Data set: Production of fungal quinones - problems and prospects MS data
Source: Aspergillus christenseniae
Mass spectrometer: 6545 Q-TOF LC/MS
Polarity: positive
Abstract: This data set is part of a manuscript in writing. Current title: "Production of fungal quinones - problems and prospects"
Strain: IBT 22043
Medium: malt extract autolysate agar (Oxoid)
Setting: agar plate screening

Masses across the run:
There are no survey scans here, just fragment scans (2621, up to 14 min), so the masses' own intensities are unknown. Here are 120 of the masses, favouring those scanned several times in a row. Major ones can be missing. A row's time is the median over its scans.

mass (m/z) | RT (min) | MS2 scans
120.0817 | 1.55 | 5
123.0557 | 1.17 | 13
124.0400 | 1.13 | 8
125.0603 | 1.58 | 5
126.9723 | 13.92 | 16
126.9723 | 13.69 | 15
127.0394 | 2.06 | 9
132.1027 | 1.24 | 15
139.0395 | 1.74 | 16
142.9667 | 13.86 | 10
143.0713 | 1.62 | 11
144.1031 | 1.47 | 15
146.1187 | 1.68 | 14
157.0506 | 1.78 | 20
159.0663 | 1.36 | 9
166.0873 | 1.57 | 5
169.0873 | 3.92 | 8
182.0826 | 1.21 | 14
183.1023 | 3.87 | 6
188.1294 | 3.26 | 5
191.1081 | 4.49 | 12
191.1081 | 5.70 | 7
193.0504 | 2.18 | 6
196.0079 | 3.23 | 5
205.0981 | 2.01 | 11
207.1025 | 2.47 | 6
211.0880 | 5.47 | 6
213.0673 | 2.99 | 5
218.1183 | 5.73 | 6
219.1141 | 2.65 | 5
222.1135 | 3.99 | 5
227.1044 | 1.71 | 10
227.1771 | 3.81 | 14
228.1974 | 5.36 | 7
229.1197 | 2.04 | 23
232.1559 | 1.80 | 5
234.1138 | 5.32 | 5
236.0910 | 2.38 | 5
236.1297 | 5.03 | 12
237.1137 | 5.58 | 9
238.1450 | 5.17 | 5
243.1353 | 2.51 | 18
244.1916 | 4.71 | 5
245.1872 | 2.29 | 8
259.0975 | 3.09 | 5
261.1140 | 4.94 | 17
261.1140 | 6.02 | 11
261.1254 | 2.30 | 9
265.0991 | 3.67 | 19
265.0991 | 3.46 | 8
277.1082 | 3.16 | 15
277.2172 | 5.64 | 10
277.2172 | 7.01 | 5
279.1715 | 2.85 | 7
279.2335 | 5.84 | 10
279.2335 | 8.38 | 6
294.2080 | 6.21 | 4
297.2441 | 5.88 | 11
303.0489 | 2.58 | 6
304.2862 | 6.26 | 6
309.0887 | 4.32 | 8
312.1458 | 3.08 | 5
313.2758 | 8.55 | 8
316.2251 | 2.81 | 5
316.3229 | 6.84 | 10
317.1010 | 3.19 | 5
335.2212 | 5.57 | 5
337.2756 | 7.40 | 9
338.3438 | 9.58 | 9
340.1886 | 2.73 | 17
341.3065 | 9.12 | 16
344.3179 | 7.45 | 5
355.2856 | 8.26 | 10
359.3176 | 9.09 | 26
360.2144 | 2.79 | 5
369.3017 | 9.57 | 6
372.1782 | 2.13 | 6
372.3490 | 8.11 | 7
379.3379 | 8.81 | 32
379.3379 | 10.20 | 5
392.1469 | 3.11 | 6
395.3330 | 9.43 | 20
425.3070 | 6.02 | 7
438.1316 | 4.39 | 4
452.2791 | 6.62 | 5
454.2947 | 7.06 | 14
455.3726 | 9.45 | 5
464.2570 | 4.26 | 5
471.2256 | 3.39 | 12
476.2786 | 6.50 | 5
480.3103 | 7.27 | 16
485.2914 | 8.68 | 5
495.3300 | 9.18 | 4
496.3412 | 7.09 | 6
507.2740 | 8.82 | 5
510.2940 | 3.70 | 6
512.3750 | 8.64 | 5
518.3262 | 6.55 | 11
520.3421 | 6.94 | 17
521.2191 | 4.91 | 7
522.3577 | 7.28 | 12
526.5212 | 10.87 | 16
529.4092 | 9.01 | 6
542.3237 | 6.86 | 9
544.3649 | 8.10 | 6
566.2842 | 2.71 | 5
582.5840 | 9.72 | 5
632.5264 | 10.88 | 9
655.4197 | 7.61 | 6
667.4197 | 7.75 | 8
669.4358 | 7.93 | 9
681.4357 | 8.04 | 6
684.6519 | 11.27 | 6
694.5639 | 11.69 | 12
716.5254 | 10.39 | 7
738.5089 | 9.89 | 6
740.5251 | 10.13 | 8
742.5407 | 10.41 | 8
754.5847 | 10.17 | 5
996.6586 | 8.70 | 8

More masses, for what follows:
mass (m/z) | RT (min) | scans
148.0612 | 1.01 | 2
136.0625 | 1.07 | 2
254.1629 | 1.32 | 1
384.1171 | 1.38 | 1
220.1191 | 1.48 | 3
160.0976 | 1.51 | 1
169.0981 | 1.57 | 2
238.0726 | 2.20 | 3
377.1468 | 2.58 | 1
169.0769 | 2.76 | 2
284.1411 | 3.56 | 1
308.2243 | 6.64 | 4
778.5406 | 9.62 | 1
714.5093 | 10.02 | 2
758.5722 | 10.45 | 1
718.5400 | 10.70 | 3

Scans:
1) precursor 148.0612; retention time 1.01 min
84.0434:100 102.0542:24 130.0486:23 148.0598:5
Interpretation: C5H9NO4, seen as [M+H]+. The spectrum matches glutamic acid, NC(CCC(=O)O)C(=O)O (MSI level 2). Isomers are not excluded.
Peak assignments: 84.0434 = C4H6NO+ | 102.0542 = C4H8NO2+ | 130.0486 = C5H8NO3+ | 148.0598 = C5H10NO4+ (precursor)

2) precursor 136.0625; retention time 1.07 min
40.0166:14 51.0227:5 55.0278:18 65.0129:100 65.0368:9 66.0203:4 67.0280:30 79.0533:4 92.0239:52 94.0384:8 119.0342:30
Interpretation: [M+H]+, C5H5N5, Nc1ncnc2[nH]cnc12, Adenine [level 2] Regioisomers cannot be ruled out by MS2. Compound class: Organoheterocyclic compounds / Imidazopyrimidines.
Peak assignments: 55.0278 = C2H3N2+ | 65.0129 = C3HN2+ | 67.0280 = C3H3N2+ | 92.0239 = C4H2N3+ | 94.0384 = C4H4N3+ | 119.0342 = C5H3N4+

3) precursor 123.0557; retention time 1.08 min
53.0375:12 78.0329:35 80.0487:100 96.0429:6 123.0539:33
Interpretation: Putatively Nicotinamide (C6H6N2O, [M+H]+): N=C(O)c1cccnc1 Isomers are not excluded.
Peak assignments: 53.0375 = C4H5+ | 78.0329 = C5H4N+ | 80.0487 = C5H6N+ | 96.0429 = C5H6NO+ | 123.0539 = C6H7N2O+ (precursor)

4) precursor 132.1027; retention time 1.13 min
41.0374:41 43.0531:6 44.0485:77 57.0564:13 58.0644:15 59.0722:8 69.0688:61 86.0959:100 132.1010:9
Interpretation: Tentative: Isoleucine (C6H13NO2, [M+H]+), CCC(C)C(N)C(=O)O, or a close isomer. Ambiguous: Norleucine (CCCCC(N)C(=O)O) fits too. (Organic acids and derivatives / Carboxylic acids and derivatives).
Peak assignments: 41.0374 = C3H5+ | 44.0485 = C2H6N+ | 58.0644 = C3H8N+ | 69.0688 = C5H9+ | 86.0959 = C5H12N+ | 132.1010 = C6H14NO2+ (precursor)

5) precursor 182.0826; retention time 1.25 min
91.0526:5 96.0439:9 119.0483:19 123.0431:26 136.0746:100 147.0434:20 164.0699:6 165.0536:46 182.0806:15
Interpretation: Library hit: Tyrosine; C9H11NO3; [M+H]+; NC(Cc1ccc(O)cc1)C(=O)O.
Peak assignments: 91.0526 = C7H7+ | 119.0483 = C8H7O+ | 123.0431 = C7H7O2+ | 136.0746 = C8H10NO+ | 147.0434 = C9H7O2+ | 165.0536 = C9H9O3+ | 182.0806 = C9H12NO3+ (precursor)

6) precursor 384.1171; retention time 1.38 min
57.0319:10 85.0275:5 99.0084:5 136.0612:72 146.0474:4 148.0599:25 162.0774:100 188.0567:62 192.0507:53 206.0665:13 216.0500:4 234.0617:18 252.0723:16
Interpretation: C14H17N5O8, seen as [M+H]+. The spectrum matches S-N6-succinyladenosine, OC(=O)CC(Nc1ncnc2c1ncn2C1OC(CO)C(O)C1O)C(=O)O (MSI level 2). Regioisomers cannot be ruled out by MS2.
Peak assignments: 85.0275 = C4H5O2+ | 136.0612 = C5H6N5+ protonated adenine | 162.0774 = C9H10N2O+• | 188.0567 = C10H8N2O2+• | 192.0507 = C7H6N5O2+ | 206.0665 = C8H8N5O2+

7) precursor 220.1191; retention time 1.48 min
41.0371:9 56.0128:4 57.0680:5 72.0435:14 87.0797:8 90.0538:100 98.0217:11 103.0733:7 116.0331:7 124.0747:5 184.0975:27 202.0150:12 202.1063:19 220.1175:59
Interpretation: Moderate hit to pantothenic acid, CC(C)(CO)C(O)C(=O)NCCC(=O)O; C9H17NO5 as [M+H]+. The formula is firmer than the structure. Class: Organic oxygen compounds > Organooxygen compounds.
Peak assignments: 72.0435 = C3H6NO+ | 87.0797 = C5H11O+ | 90.0538 = C3H8NO2+ | 116.0331 = C4H6NO3+ | 124.0747 = C7H10NO+ | 202.1063 = C9H16NO4+ | 220.1175 = C9H18NO5+ (precursor)

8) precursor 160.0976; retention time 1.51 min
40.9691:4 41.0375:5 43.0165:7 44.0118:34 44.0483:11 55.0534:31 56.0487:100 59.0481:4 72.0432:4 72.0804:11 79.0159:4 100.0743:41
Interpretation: [M+H]+ of C7H13NO3, probably C2:0 N-Acyl 5-aminovaleric acid, CC(=O)NCCCCC(=O)O. Estimated probability 0.76.
Chance of each structure for C7H13NO3 [M+H]+: C2:0 N-Acyl 5-aminovaleric acid, CC(=O)NCCCCC(=O)O, p=76% | something else, p=24%
Peak assignments: 41.0375 = C3H5+ | 44.0118 = CH2NO+ | 44.0483 = C2H6N+ | 55.0534 = C4H7+ | 56.0487 = C3H6N+ | 59.0481 = C3H7O+ | 72.0432 = C3H6NO+ | 72.0804 = C4H10N+ | 100.0743 = C5H10NO+ (*CCCNC(C)=O)

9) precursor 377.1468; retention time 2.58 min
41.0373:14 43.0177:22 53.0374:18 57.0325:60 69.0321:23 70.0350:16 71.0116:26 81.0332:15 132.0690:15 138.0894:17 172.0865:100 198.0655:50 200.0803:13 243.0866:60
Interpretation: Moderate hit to Riboflavin, Cc1cc2nc3c(=O)[nH]c(=O)nc-3n(CC(O)C(O)C(O)CO)c2cc1C; C17H20N4O6 as [M+H]+. The formula is firmer than the structure. Belongs to Pteridines and derivatives.
Peak assignments: 41.0373 = C3H5+ | 43.0177 = C2H3O+ | 53.0374 = C4H5+ | 57.0325 = C3H5O+ | 69.0321 = C4H5O+ | 71.0116 = C3H3O2+ | 81.0332 = C5H5O+ | 172.0865 = C10H10N3+ | 198.0655 = C11H8N3O+ | 200.0803 = C11H10N3O+ | 243.0866 = C12H11N4O2+

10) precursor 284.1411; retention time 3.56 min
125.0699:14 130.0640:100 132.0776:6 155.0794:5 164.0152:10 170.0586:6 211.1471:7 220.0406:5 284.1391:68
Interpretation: Formula C16H17N3O2, ion [M+H]+. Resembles cyclo(L-Trp-L-Pro) (O=C1NC(Cc2c[nH]c3ccccc23)C(=O)N2CCCC12) but not peak for peak; possibly an isomer.
Peak assignments: 125.0699 = C6H9N2O+ | 130.0640 = C9H8N+ | 155.0794 = C7H11N2O2+ | 170.0586 = C11H8NO+ | 284.1391 = C16H18N3O2+ (precursor)

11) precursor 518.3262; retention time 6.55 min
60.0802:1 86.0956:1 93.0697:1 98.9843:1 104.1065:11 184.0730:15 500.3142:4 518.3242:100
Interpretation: [M+H]+ of LPC 18:3, C26H48NO7P (rule-based lipid annotation). The chain is known only by its carbons and double bonds.
Peak assignments: 60.0802 = C3H10N+ | 86.0956 = C5H12N+ | 93.0697 = C7H9+ | 98.9843 = H4O4P+ | 104.1065 = C5H14NO+ | 184.0730 = C5H15NO4P+ | 518.3242 = C26H49NO7P+ (precursor)

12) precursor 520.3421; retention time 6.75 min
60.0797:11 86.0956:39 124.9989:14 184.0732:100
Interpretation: Lipid LPC 18:2 (C26H50NO7P, [M+H]+), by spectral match. The chain is known only by its carbons and double bonds. Compound class: lysophosphatidylcholine.
Peak assignments: 86.0956 = C5H12N+ | 124.9989 = C2H6O4P+

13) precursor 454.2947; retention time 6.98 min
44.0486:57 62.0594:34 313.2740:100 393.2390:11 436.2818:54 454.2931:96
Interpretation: Fragments are those of a lysophosphatidylethanolamine. Mass fits LPE 16:0, C21H44NO7P, as [M+H]+. The spectrum gives chain length, not branching or attachment site.
Peak assignments: 44.0486 = C2H6N+ | 62.0594 = C2H8NO+ | 393.2390 = C19H38O6P+ | 454.2931 = C21H45NO7P+ (precursor)

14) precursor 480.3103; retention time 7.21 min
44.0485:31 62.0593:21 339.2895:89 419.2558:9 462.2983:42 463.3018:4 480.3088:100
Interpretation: Lipid: LPE 18:1 (C23H46NO7P, [M+H]+). Double-bond position and branching are not determined.
Peak assignments: 44.0485 = C2H6N+ | 62.0593 = C2H8NO+ | 480.3088 = C23H47NO7P+ (precursor)

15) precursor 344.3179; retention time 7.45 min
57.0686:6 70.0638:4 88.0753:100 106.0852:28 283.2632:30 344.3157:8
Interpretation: Tentatively N,N-bis(2-hydroxyethyl)hexadecanamide, CCCCCCCCCCCCCCCC(=O)N(CCO)CCO or a related isomer (C20H41NO3, [M+H]+). Estimated probability 0.65. Likely class: Fatty Acyls.
Peak assignments: 57.0686 = C4H9+ | 70.0638 = C4H8N+ | 88.0753 = C4H10NO+ | 106.0852 = C4H12NO2+ | 344.3157 = C20H42NO3+ (precursor)

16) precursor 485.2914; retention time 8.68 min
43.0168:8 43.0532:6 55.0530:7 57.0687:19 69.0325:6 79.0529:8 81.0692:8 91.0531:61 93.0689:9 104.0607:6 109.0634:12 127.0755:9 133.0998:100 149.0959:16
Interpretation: Likely CCCc1ccc(C2OC(C(O)CO)C3OC(c4ccc(CCC)cc4)OC(CCC)C3O2)cc1 or a close isomer (C29H40O6, [M+H]+). Estimated probability 0.85.
Chance of each structure for C29H40O6 [M+H]+: CCCc1ccc(C2OC(C(O)CO)C3OC(c4ccc(CCC)cc4)OC(CCC)C3O2)cc1, p=48% | CCCCC1OC(c2ccc(CCC)cc2)OC2C(C(O)CO)OC(c3ccc(CC)cc3)OC12 (in silico), p=3% | something else, p=49%
Peak assignments: 43.0168 = C2H3O+ | 43.0532 = C3H7+ | 55.0530 = C4H7+ | 57.0687 = C4H9+ | 69.0325 = C4H5O+ | 79.0529 = C6H7+ | 81.0692 = C6H9+ | 91.0531 = C7H7+ | 93.0689 = C7H9+ | 109.0634 = C7H9O+ | 133.0998 = C10H13+ | 149.0959 = C10H13O+

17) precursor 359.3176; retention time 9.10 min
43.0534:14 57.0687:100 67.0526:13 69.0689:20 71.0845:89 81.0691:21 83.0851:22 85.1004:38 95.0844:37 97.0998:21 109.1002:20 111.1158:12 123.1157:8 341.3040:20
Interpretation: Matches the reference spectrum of MG 18:0: C21H42O4, ion [M+H]+. The spectrum gives chain length, not branching or attachment site. (monoacylglycerol).
Peak assignments: 57.0687 = C4H9+ | 69.0689 = C5H9+ | 71.0845 = C5H11+ | 81.0691 = C6H9+ | 83.0851 = C6H11+ | 85.1004 = C6H13+ | 95.0844 = C7H11+ | 97.0998 = C7H13+ | 109.1002 = C8H13+ | 111.1158 = C8H15+ | 123.1157 = C9H15+ | 341.3040 = C21H41O3+

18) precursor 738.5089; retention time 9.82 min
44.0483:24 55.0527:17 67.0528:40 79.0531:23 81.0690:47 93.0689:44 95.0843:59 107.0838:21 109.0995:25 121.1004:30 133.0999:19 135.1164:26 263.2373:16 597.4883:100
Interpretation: PE 36:5, C41H72NO8P, [M+H]+; phosphatidylethanolamine by its class-specific fragments.
Peak assignments: 44.0483 = C2H6N+ | 67.0528 = C5H7+ | 79.0531 = C6H7+ | 81.0690 = C6H9+ | 93.0689 = C7H9+ | 95.0843 = C7H11+ | 107.0838 = C8H11+ | 109.0995 = C8H13+ | 121.1004 = C9H13+ | 133.0999 = C10H13+ | 135.1164 = C10H15+

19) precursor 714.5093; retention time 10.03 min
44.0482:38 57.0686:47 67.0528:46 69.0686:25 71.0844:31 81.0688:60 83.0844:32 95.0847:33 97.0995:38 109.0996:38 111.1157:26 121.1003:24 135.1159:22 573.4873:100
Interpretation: [M+H]+ of PE 34:3, C39H72NO8P (rule-based lipid annotation).
Peak assignments: 44.0482 = C2H6N+ | 57.0686 = C4H9+ | 67.0528 = C5H7+ | 69.0686 = C5H9+ | 71.0844 = C5H11+ | 81.0688 = C6H9+ | 83.0844 = C6H11+ | 95.0847 = C7H11+ | 97.0995 = C7H13+ | 109.0996 = C8H13+ | 111.1157 = C8H15+ | 121.1003 = C9H13+ | 135.1159 = C10H15+

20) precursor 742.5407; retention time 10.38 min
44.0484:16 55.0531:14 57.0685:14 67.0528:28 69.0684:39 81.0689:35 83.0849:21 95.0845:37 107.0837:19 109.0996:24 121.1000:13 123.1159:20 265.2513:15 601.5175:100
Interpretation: Fragments are those of a phosphatidylethanolamine. Mass fits PE 36:3, C41H76NO8P, as [M+H]+. Only the total of carbons and double bonds is known.
Peak assignments: 44.0484 = C2H6N+ | 55.0531 = C4H7+ | 57.0685 = C4H9+ | 67.0528 = C5H7+ | 69.0684 = C5H9+ | 81.0689 = C6H9+ | 83.0849 = C6H11+ | 95.0845 = C7H11+ | 109.0996 = C8H13+ | 121.1000 = C9H13+ | 123.1159 = C9H15+ | 265.2513 = C18H33O+ | 601.5175 = C39H69O4+

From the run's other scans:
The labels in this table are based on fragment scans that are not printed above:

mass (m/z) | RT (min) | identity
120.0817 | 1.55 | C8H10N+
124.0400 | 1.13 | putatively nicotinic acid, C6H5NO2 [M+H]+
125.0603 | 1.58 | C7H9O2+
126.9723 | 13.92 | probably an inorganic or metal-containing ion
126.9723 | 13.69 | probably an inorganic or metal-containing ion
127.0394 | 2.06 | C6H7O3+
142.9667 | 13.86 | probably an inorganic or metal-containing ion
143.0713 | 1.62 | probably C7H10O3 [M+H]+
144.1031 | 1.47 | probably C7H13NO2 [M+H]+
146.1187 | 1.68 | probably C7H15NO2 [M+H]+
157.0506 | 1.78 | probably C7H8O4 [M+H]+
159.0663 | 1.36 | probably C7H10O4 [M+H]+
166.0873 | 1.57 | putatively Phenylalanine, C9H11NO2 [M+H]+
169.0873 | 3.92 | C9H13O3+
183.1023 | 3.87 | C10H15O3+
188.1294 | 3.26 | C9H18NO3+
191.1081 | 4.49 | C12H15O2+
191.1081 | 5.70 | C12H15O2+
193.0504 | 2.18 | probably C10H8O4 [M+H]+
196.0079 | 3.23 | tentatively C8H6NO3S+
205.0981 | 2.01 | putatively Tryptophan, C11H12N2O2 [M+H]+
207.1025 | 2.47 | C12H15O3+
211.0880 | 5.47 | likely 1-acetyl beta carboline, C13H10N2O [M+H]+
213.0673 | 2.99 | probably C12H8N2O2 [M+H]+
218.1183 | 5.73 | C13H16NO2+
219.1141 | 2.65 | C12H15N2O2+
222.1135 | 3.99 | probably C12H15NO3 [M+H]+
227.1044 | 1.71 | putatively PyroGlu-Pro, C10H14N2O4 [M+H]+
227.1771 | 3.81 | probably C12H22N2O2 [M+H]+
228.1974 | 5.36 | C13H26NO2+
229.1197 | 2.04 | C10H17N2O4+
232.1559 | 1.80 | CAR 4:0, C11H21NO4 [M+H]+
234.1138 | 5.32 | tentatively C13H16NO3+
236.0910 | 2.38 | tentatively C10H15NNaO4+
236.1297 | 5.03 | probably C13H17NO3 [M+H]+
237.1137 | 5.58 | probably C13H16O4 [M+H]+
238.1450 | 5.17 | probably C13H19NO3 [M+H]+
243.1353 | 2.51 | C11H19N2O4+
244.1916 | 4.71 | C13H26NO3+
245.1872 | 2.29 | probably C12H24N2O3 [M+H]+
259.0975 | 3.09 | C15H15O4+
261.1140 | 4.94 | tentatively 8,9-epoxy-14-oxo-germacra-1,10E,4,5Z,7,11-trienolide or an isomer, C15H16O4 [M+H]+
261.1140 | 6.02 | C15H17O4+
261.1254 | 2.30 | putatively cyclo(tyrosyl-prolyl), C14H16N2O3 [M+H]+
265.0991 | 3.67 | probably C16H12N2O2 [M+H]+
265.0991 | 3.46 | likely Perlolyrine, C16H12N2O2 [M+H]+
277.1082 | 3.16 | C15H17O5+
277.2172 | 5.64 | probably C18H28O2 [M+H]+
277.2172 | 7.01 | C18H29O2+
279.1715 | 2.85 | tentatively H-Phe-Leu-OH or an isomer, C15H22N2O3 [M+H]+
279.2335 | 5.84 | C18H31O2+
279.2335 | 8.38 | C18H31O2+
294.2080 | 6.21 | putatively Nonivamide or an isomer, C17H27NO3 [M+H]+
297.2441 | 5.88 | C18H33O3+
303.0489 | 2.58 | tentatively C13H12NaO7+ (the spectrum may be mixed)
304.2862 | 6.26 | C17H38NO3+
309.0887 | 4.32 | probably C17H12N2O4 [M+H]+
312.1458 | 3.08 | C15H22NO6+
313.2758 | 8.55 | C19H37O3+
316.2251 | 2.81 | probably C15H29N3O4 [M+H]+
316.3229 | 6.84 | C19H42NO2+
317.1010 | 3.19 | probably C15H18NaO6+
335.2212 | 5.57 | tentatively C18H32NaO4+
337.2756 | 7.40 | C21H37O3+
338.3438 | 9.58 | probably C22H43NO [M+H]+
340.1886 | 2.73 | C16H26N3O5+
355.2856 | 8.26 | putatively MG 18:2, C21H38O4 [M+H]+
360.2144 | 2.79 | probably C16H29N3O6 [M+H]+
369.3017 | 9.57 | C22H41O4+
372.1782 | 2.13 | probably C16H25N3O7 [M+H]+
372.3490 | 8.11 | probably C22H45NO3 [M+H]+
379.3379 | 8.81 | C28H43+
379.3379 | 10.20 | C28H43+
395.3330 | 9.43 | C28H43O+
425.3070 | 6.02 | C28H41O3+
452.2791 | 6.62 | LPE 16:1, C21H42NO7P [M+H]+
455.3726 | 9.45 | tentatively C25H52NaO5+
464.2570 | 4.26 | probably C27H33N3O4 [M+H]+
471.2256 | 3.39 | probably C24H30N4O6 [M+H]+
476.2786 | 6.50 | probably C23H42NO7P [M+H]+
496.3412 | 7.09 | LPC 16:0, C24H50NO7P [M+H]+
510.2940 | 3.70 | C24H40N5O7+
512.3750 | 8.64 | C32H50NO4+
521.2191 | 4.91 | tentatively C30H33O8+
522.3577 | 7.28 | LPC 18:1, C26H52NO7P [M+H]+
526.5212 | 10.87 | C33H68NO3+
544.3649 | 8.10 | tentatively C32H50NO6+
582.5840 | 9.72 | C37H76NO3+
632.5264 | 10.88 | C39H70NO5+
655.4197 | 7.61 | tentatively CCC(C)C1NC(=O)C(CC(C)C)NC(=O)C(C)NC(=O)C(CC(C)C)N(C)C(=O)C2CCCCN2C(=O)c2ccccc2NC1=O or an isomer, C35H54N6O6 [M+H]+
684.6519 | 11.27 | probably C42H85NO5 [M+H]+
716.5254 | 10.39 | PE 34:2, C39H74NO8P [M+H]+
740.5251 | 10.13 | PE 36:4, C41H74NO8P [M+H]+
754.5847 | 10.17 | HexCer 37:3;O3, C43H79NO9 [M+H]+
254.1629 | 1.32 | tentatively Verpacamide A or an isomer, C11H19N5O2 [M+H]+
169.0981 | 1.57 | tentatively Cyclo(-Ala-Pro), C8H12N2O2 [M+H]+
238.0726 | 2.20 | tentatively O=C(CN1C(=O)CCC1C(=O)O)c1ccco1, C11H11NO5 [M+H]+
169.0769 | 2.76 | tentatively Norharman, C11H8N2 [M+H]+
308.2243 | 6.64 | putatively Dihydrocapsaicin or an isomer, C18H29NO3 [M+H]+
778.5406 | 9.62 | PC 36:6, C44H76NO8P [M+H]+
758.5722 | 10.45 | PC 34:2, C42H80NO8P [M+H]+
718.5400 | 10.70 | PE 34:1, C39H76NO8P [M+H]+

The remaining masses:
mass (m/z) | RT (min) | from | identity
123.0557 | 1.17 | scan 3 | putatively Nicotinamide, C6H6N2O [M+H]+
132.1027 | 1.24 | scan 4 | tentatively Isoleucine or an isomer, C6H13NO2 [M+H]+
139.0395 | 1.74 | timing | probably [M+H-H2O]+ of the molecule that gives 157.0506 (C7H8O4)
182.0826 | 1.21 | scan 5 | putatively Tyrosine, C9H11NO3 [M+H]+
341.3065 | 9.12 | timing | probably [M+H-H2O]+ of the molecule that gives 359.3176 (putatively MG 18:0)
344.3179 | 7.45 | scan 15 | tentatively N,N-bis(2-hydroxyethyl)hexadecanamide or an isomer, C20H41NO3 [M+H]+, usually a lab contaminant
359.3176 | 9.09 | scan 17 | putatively MG 18:0, C21H42O4 [M+H]+
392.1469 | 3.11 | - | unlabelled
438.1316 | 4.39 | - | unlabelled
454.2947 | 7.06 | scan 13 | LPE 16:0, C21H44NO7P [M+H]+
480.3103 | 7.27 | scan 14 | LPE 18:1, C23H46NO7P [M+H]+
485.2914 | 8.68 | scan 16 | likely CCCc1ccc(C2OC(C(O)CO)C3OC(c4ccc(CCC)cc4)OC(CCC)C3O2)cc1 or an isomer, C29H40O6 [M+H]+
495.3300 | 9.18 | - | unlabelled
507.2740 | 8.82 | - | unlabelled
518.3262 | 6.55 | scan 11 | LPC 18:3, C26H48NO7P [M+H]+
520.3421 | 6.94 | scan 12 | putatively LPC 18:2, C26H50NO7P [M+H]+
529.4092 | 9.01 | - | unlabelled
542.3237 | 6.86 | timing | probably [M+Na]+ of the molecule that gives 520.3421 (putatively LPC 18:2)
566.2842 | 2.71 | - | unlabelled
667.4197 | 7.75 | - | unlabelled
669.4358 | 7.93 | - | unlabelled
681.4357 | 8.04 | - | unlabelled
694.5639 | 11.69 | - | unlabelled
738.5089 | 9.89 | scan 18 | PE 36:5, C41H72NO8P [M+H]+
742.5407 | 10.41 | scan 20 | PE 36:3, C41H76NO8P [M+H]+
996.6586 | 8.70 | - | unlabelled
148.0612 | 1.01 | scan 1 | putatively glutamic acid, C5H9NO4 [M+H]+
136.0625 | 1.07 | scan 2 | putatively Adenine, C5H5N5 [M+H]+
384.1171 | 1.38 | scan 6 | putatively S-N6-succinyladenosine, C14H17N5O8 [M+H]+
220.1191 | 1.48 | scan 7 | tentatively pantothenic acid or an isomer, C9H17NO5 [M+H]+
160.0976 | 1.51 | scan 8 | likely C2:0 N-Acyl 5-aminovaleric acid, C7H13NO3 [M+H]+
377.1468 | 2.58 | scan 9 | tentatively Riboflavin or an isomer, C17H20N4O6 [M+H]+
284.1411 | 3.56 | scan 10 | tentatively cyclo(L-Trp-L-Pro) or an isomer, C16H17N3O2 [M+H]+
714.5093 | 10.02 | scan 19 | PE 34:3, C39H72NO8P [M+H]+

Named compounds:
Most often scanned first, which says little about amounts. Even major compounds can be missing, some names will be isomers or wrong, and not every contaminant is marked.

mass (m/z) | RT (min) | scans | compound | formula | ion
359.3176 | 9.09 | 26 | putatively MG 18:0 | C21H42O4 | [M+H]+
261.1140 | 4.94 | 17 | tentatively 8,9-epoxy-14-oxo-germacra-1,10E,4,5Z,7,11-trienolide or an isomer | C15H16O4 | [M+H]+
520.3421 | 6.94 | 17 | putatively LPC 18:2 | C26H50NO7P | [M+H]+
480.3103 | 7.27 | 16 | LPE 18:1 | C23H46NO7P | [M+H]+
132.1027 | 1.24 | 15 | tentatively Isoleucine or an isomer | C6H13NO2 | [M+H]+
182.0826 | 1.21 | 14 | putatively Tyrosine | C9H11NO3 | [M+H]+
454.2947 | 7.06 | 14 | LPE 16:0 | C21H44NO7P | [M+H]+
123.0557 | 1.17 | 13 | putatively Nicotinamide | C6H6N2O | [M+H]+
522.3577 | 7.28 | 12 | LPC 18:1 | C26H52NO7P | [M+H]+
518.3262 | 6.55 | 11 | LPC 18:3 | C26H48NO7P | [M+H]+
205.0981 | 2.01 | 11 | putatively Tryptophan | C11H12N2O2 | [M+H]+
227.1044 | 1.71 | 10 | putatively PyroGlu-Pro | C10H14N2O4 | [M+H]+
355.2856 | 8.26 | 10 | putatively MG 18:2 | C21H38O4 | [M+H]+
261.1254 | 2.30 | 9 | putatively cyclo(tyrosyl-prolyl) | C14H16N2O3 | [M+H]+
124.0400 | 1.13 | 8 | putatively nicotinic acid | C6H5NO2 | [M+H]+
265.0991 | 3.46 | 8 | likely Perlolyrine | C16H12N2O2 | [M+H]+
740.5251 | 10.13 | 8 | PE 36:4 | C41H74NO8P | [M+H]+
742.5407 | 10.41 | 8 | PE 36:3 | C41H76NO8P | [M+H]+
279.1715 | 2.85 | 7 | tentatively H-Phe-Leu-OH or an isomer | C15H22N2O3 | [M+H]+
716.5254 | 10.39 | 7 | PE 34:2 | C39H74NO8P | [M+H]+
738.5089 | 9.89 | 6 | PE 36:5 | C41H72NO8P | [M+H]+
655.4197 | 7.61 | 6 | tentatively CCC(C)C1NC(=O)C(CC(C)C)NC(=O)C(C)NC(=O)C(CC(C)C)N(C)C(=O)C2CCCCN2C(=O)c2ccccc2NC1=O or an isomer | C35H54N6O6 | [M+H]+
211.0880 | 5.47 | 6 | likely 1-acetyl beta carboline | C13H10N2O | [M+H]+
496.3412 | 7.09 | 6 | LPC 16:0 | C24H50NO7P | [M+H]+
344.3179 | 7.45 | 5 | tentatively N,N-bis(2-hydroxyethyl)hexadecanamide or an isomer, usually a lab contaminant | C20H41NO3 | [M+H]+
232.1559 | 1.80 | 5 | CAR 4:0 | C11H21NO4 | [M+H]+
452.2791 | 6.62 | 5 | LPE 16:1 | C21H42NO7P | [M+H]+
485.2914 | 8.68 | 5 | likely CCCc1ccc(C2OC(C(O)CO)C3OC(c4ccc(CCC)cc4)OC(CCC)C3O2)cc1 or an isomer | C29H40O6 | [M+H]+
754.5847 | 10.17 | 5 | HexCer 37:3;O3 | C43H79NO9 | [M+H]+
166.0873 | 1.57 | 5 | putatively Phenylalanine | C9H11NO2 | [M+H]+
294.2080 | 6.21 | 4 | putatively Nonivamide or an isomer | C17H27NO3 | [M+H]+
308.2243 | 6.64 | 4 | putatively Dihydrocapsaicin or an isomer | C18H29NO3 | [M+H]+
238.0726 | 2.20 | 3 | tentatively O=C(CN1C(=O)CCC1C(=O)O)c1ccco1 | C11H11NO5 | [M+H]+
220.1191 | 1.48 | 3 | tentatively pantothenic acid or an isomer | C9H17NO5 | [M+H]+
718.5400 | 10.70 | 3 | PE 34:1 | C39H76NO8P | [M+H]+
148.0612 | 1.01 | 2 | putatively glutamic acid | C5H9NO4 | [M+H]+
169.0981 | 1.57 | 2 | tentatively Cyclo(-Ala-Pro) | C8H12N2O2 | [M+H]+
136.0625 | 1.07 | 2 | putatively Adenine | C5H5N5 | [M+H]+
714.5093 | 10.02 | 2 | PE 34:3 | C39H72NO8P | [M+H]+
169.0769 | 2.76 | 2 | tentatively Norharman | C11H8N2 | [M+H]+
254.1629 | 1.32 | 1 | tentatively Verpacamide A or an isomer | C11H19N5O2 | [M+H]+
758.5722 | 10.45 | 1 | PC 34:2 | C42H80NO8P | [M+H]+
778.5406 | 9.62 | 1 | PC 36:6 | C44H76NO8P | [M+H]+
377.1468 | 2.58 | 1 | tentatively Riboflavin or an isomer | C17H20N4O6 | [M+H]+
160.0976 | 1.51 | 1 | likely C2:0 N-Acyl 5-aminovaleric acid | C7H13NO3 | [M+H]+
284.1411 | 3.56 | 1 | tentatively cyclo(L-Trp-L-Pro) or an isomer | C16H17N3O2 | [M+H]+
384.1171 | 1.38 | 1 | putatively S-N6-succinyladenosine | C14H17N5O8 | [M+H]+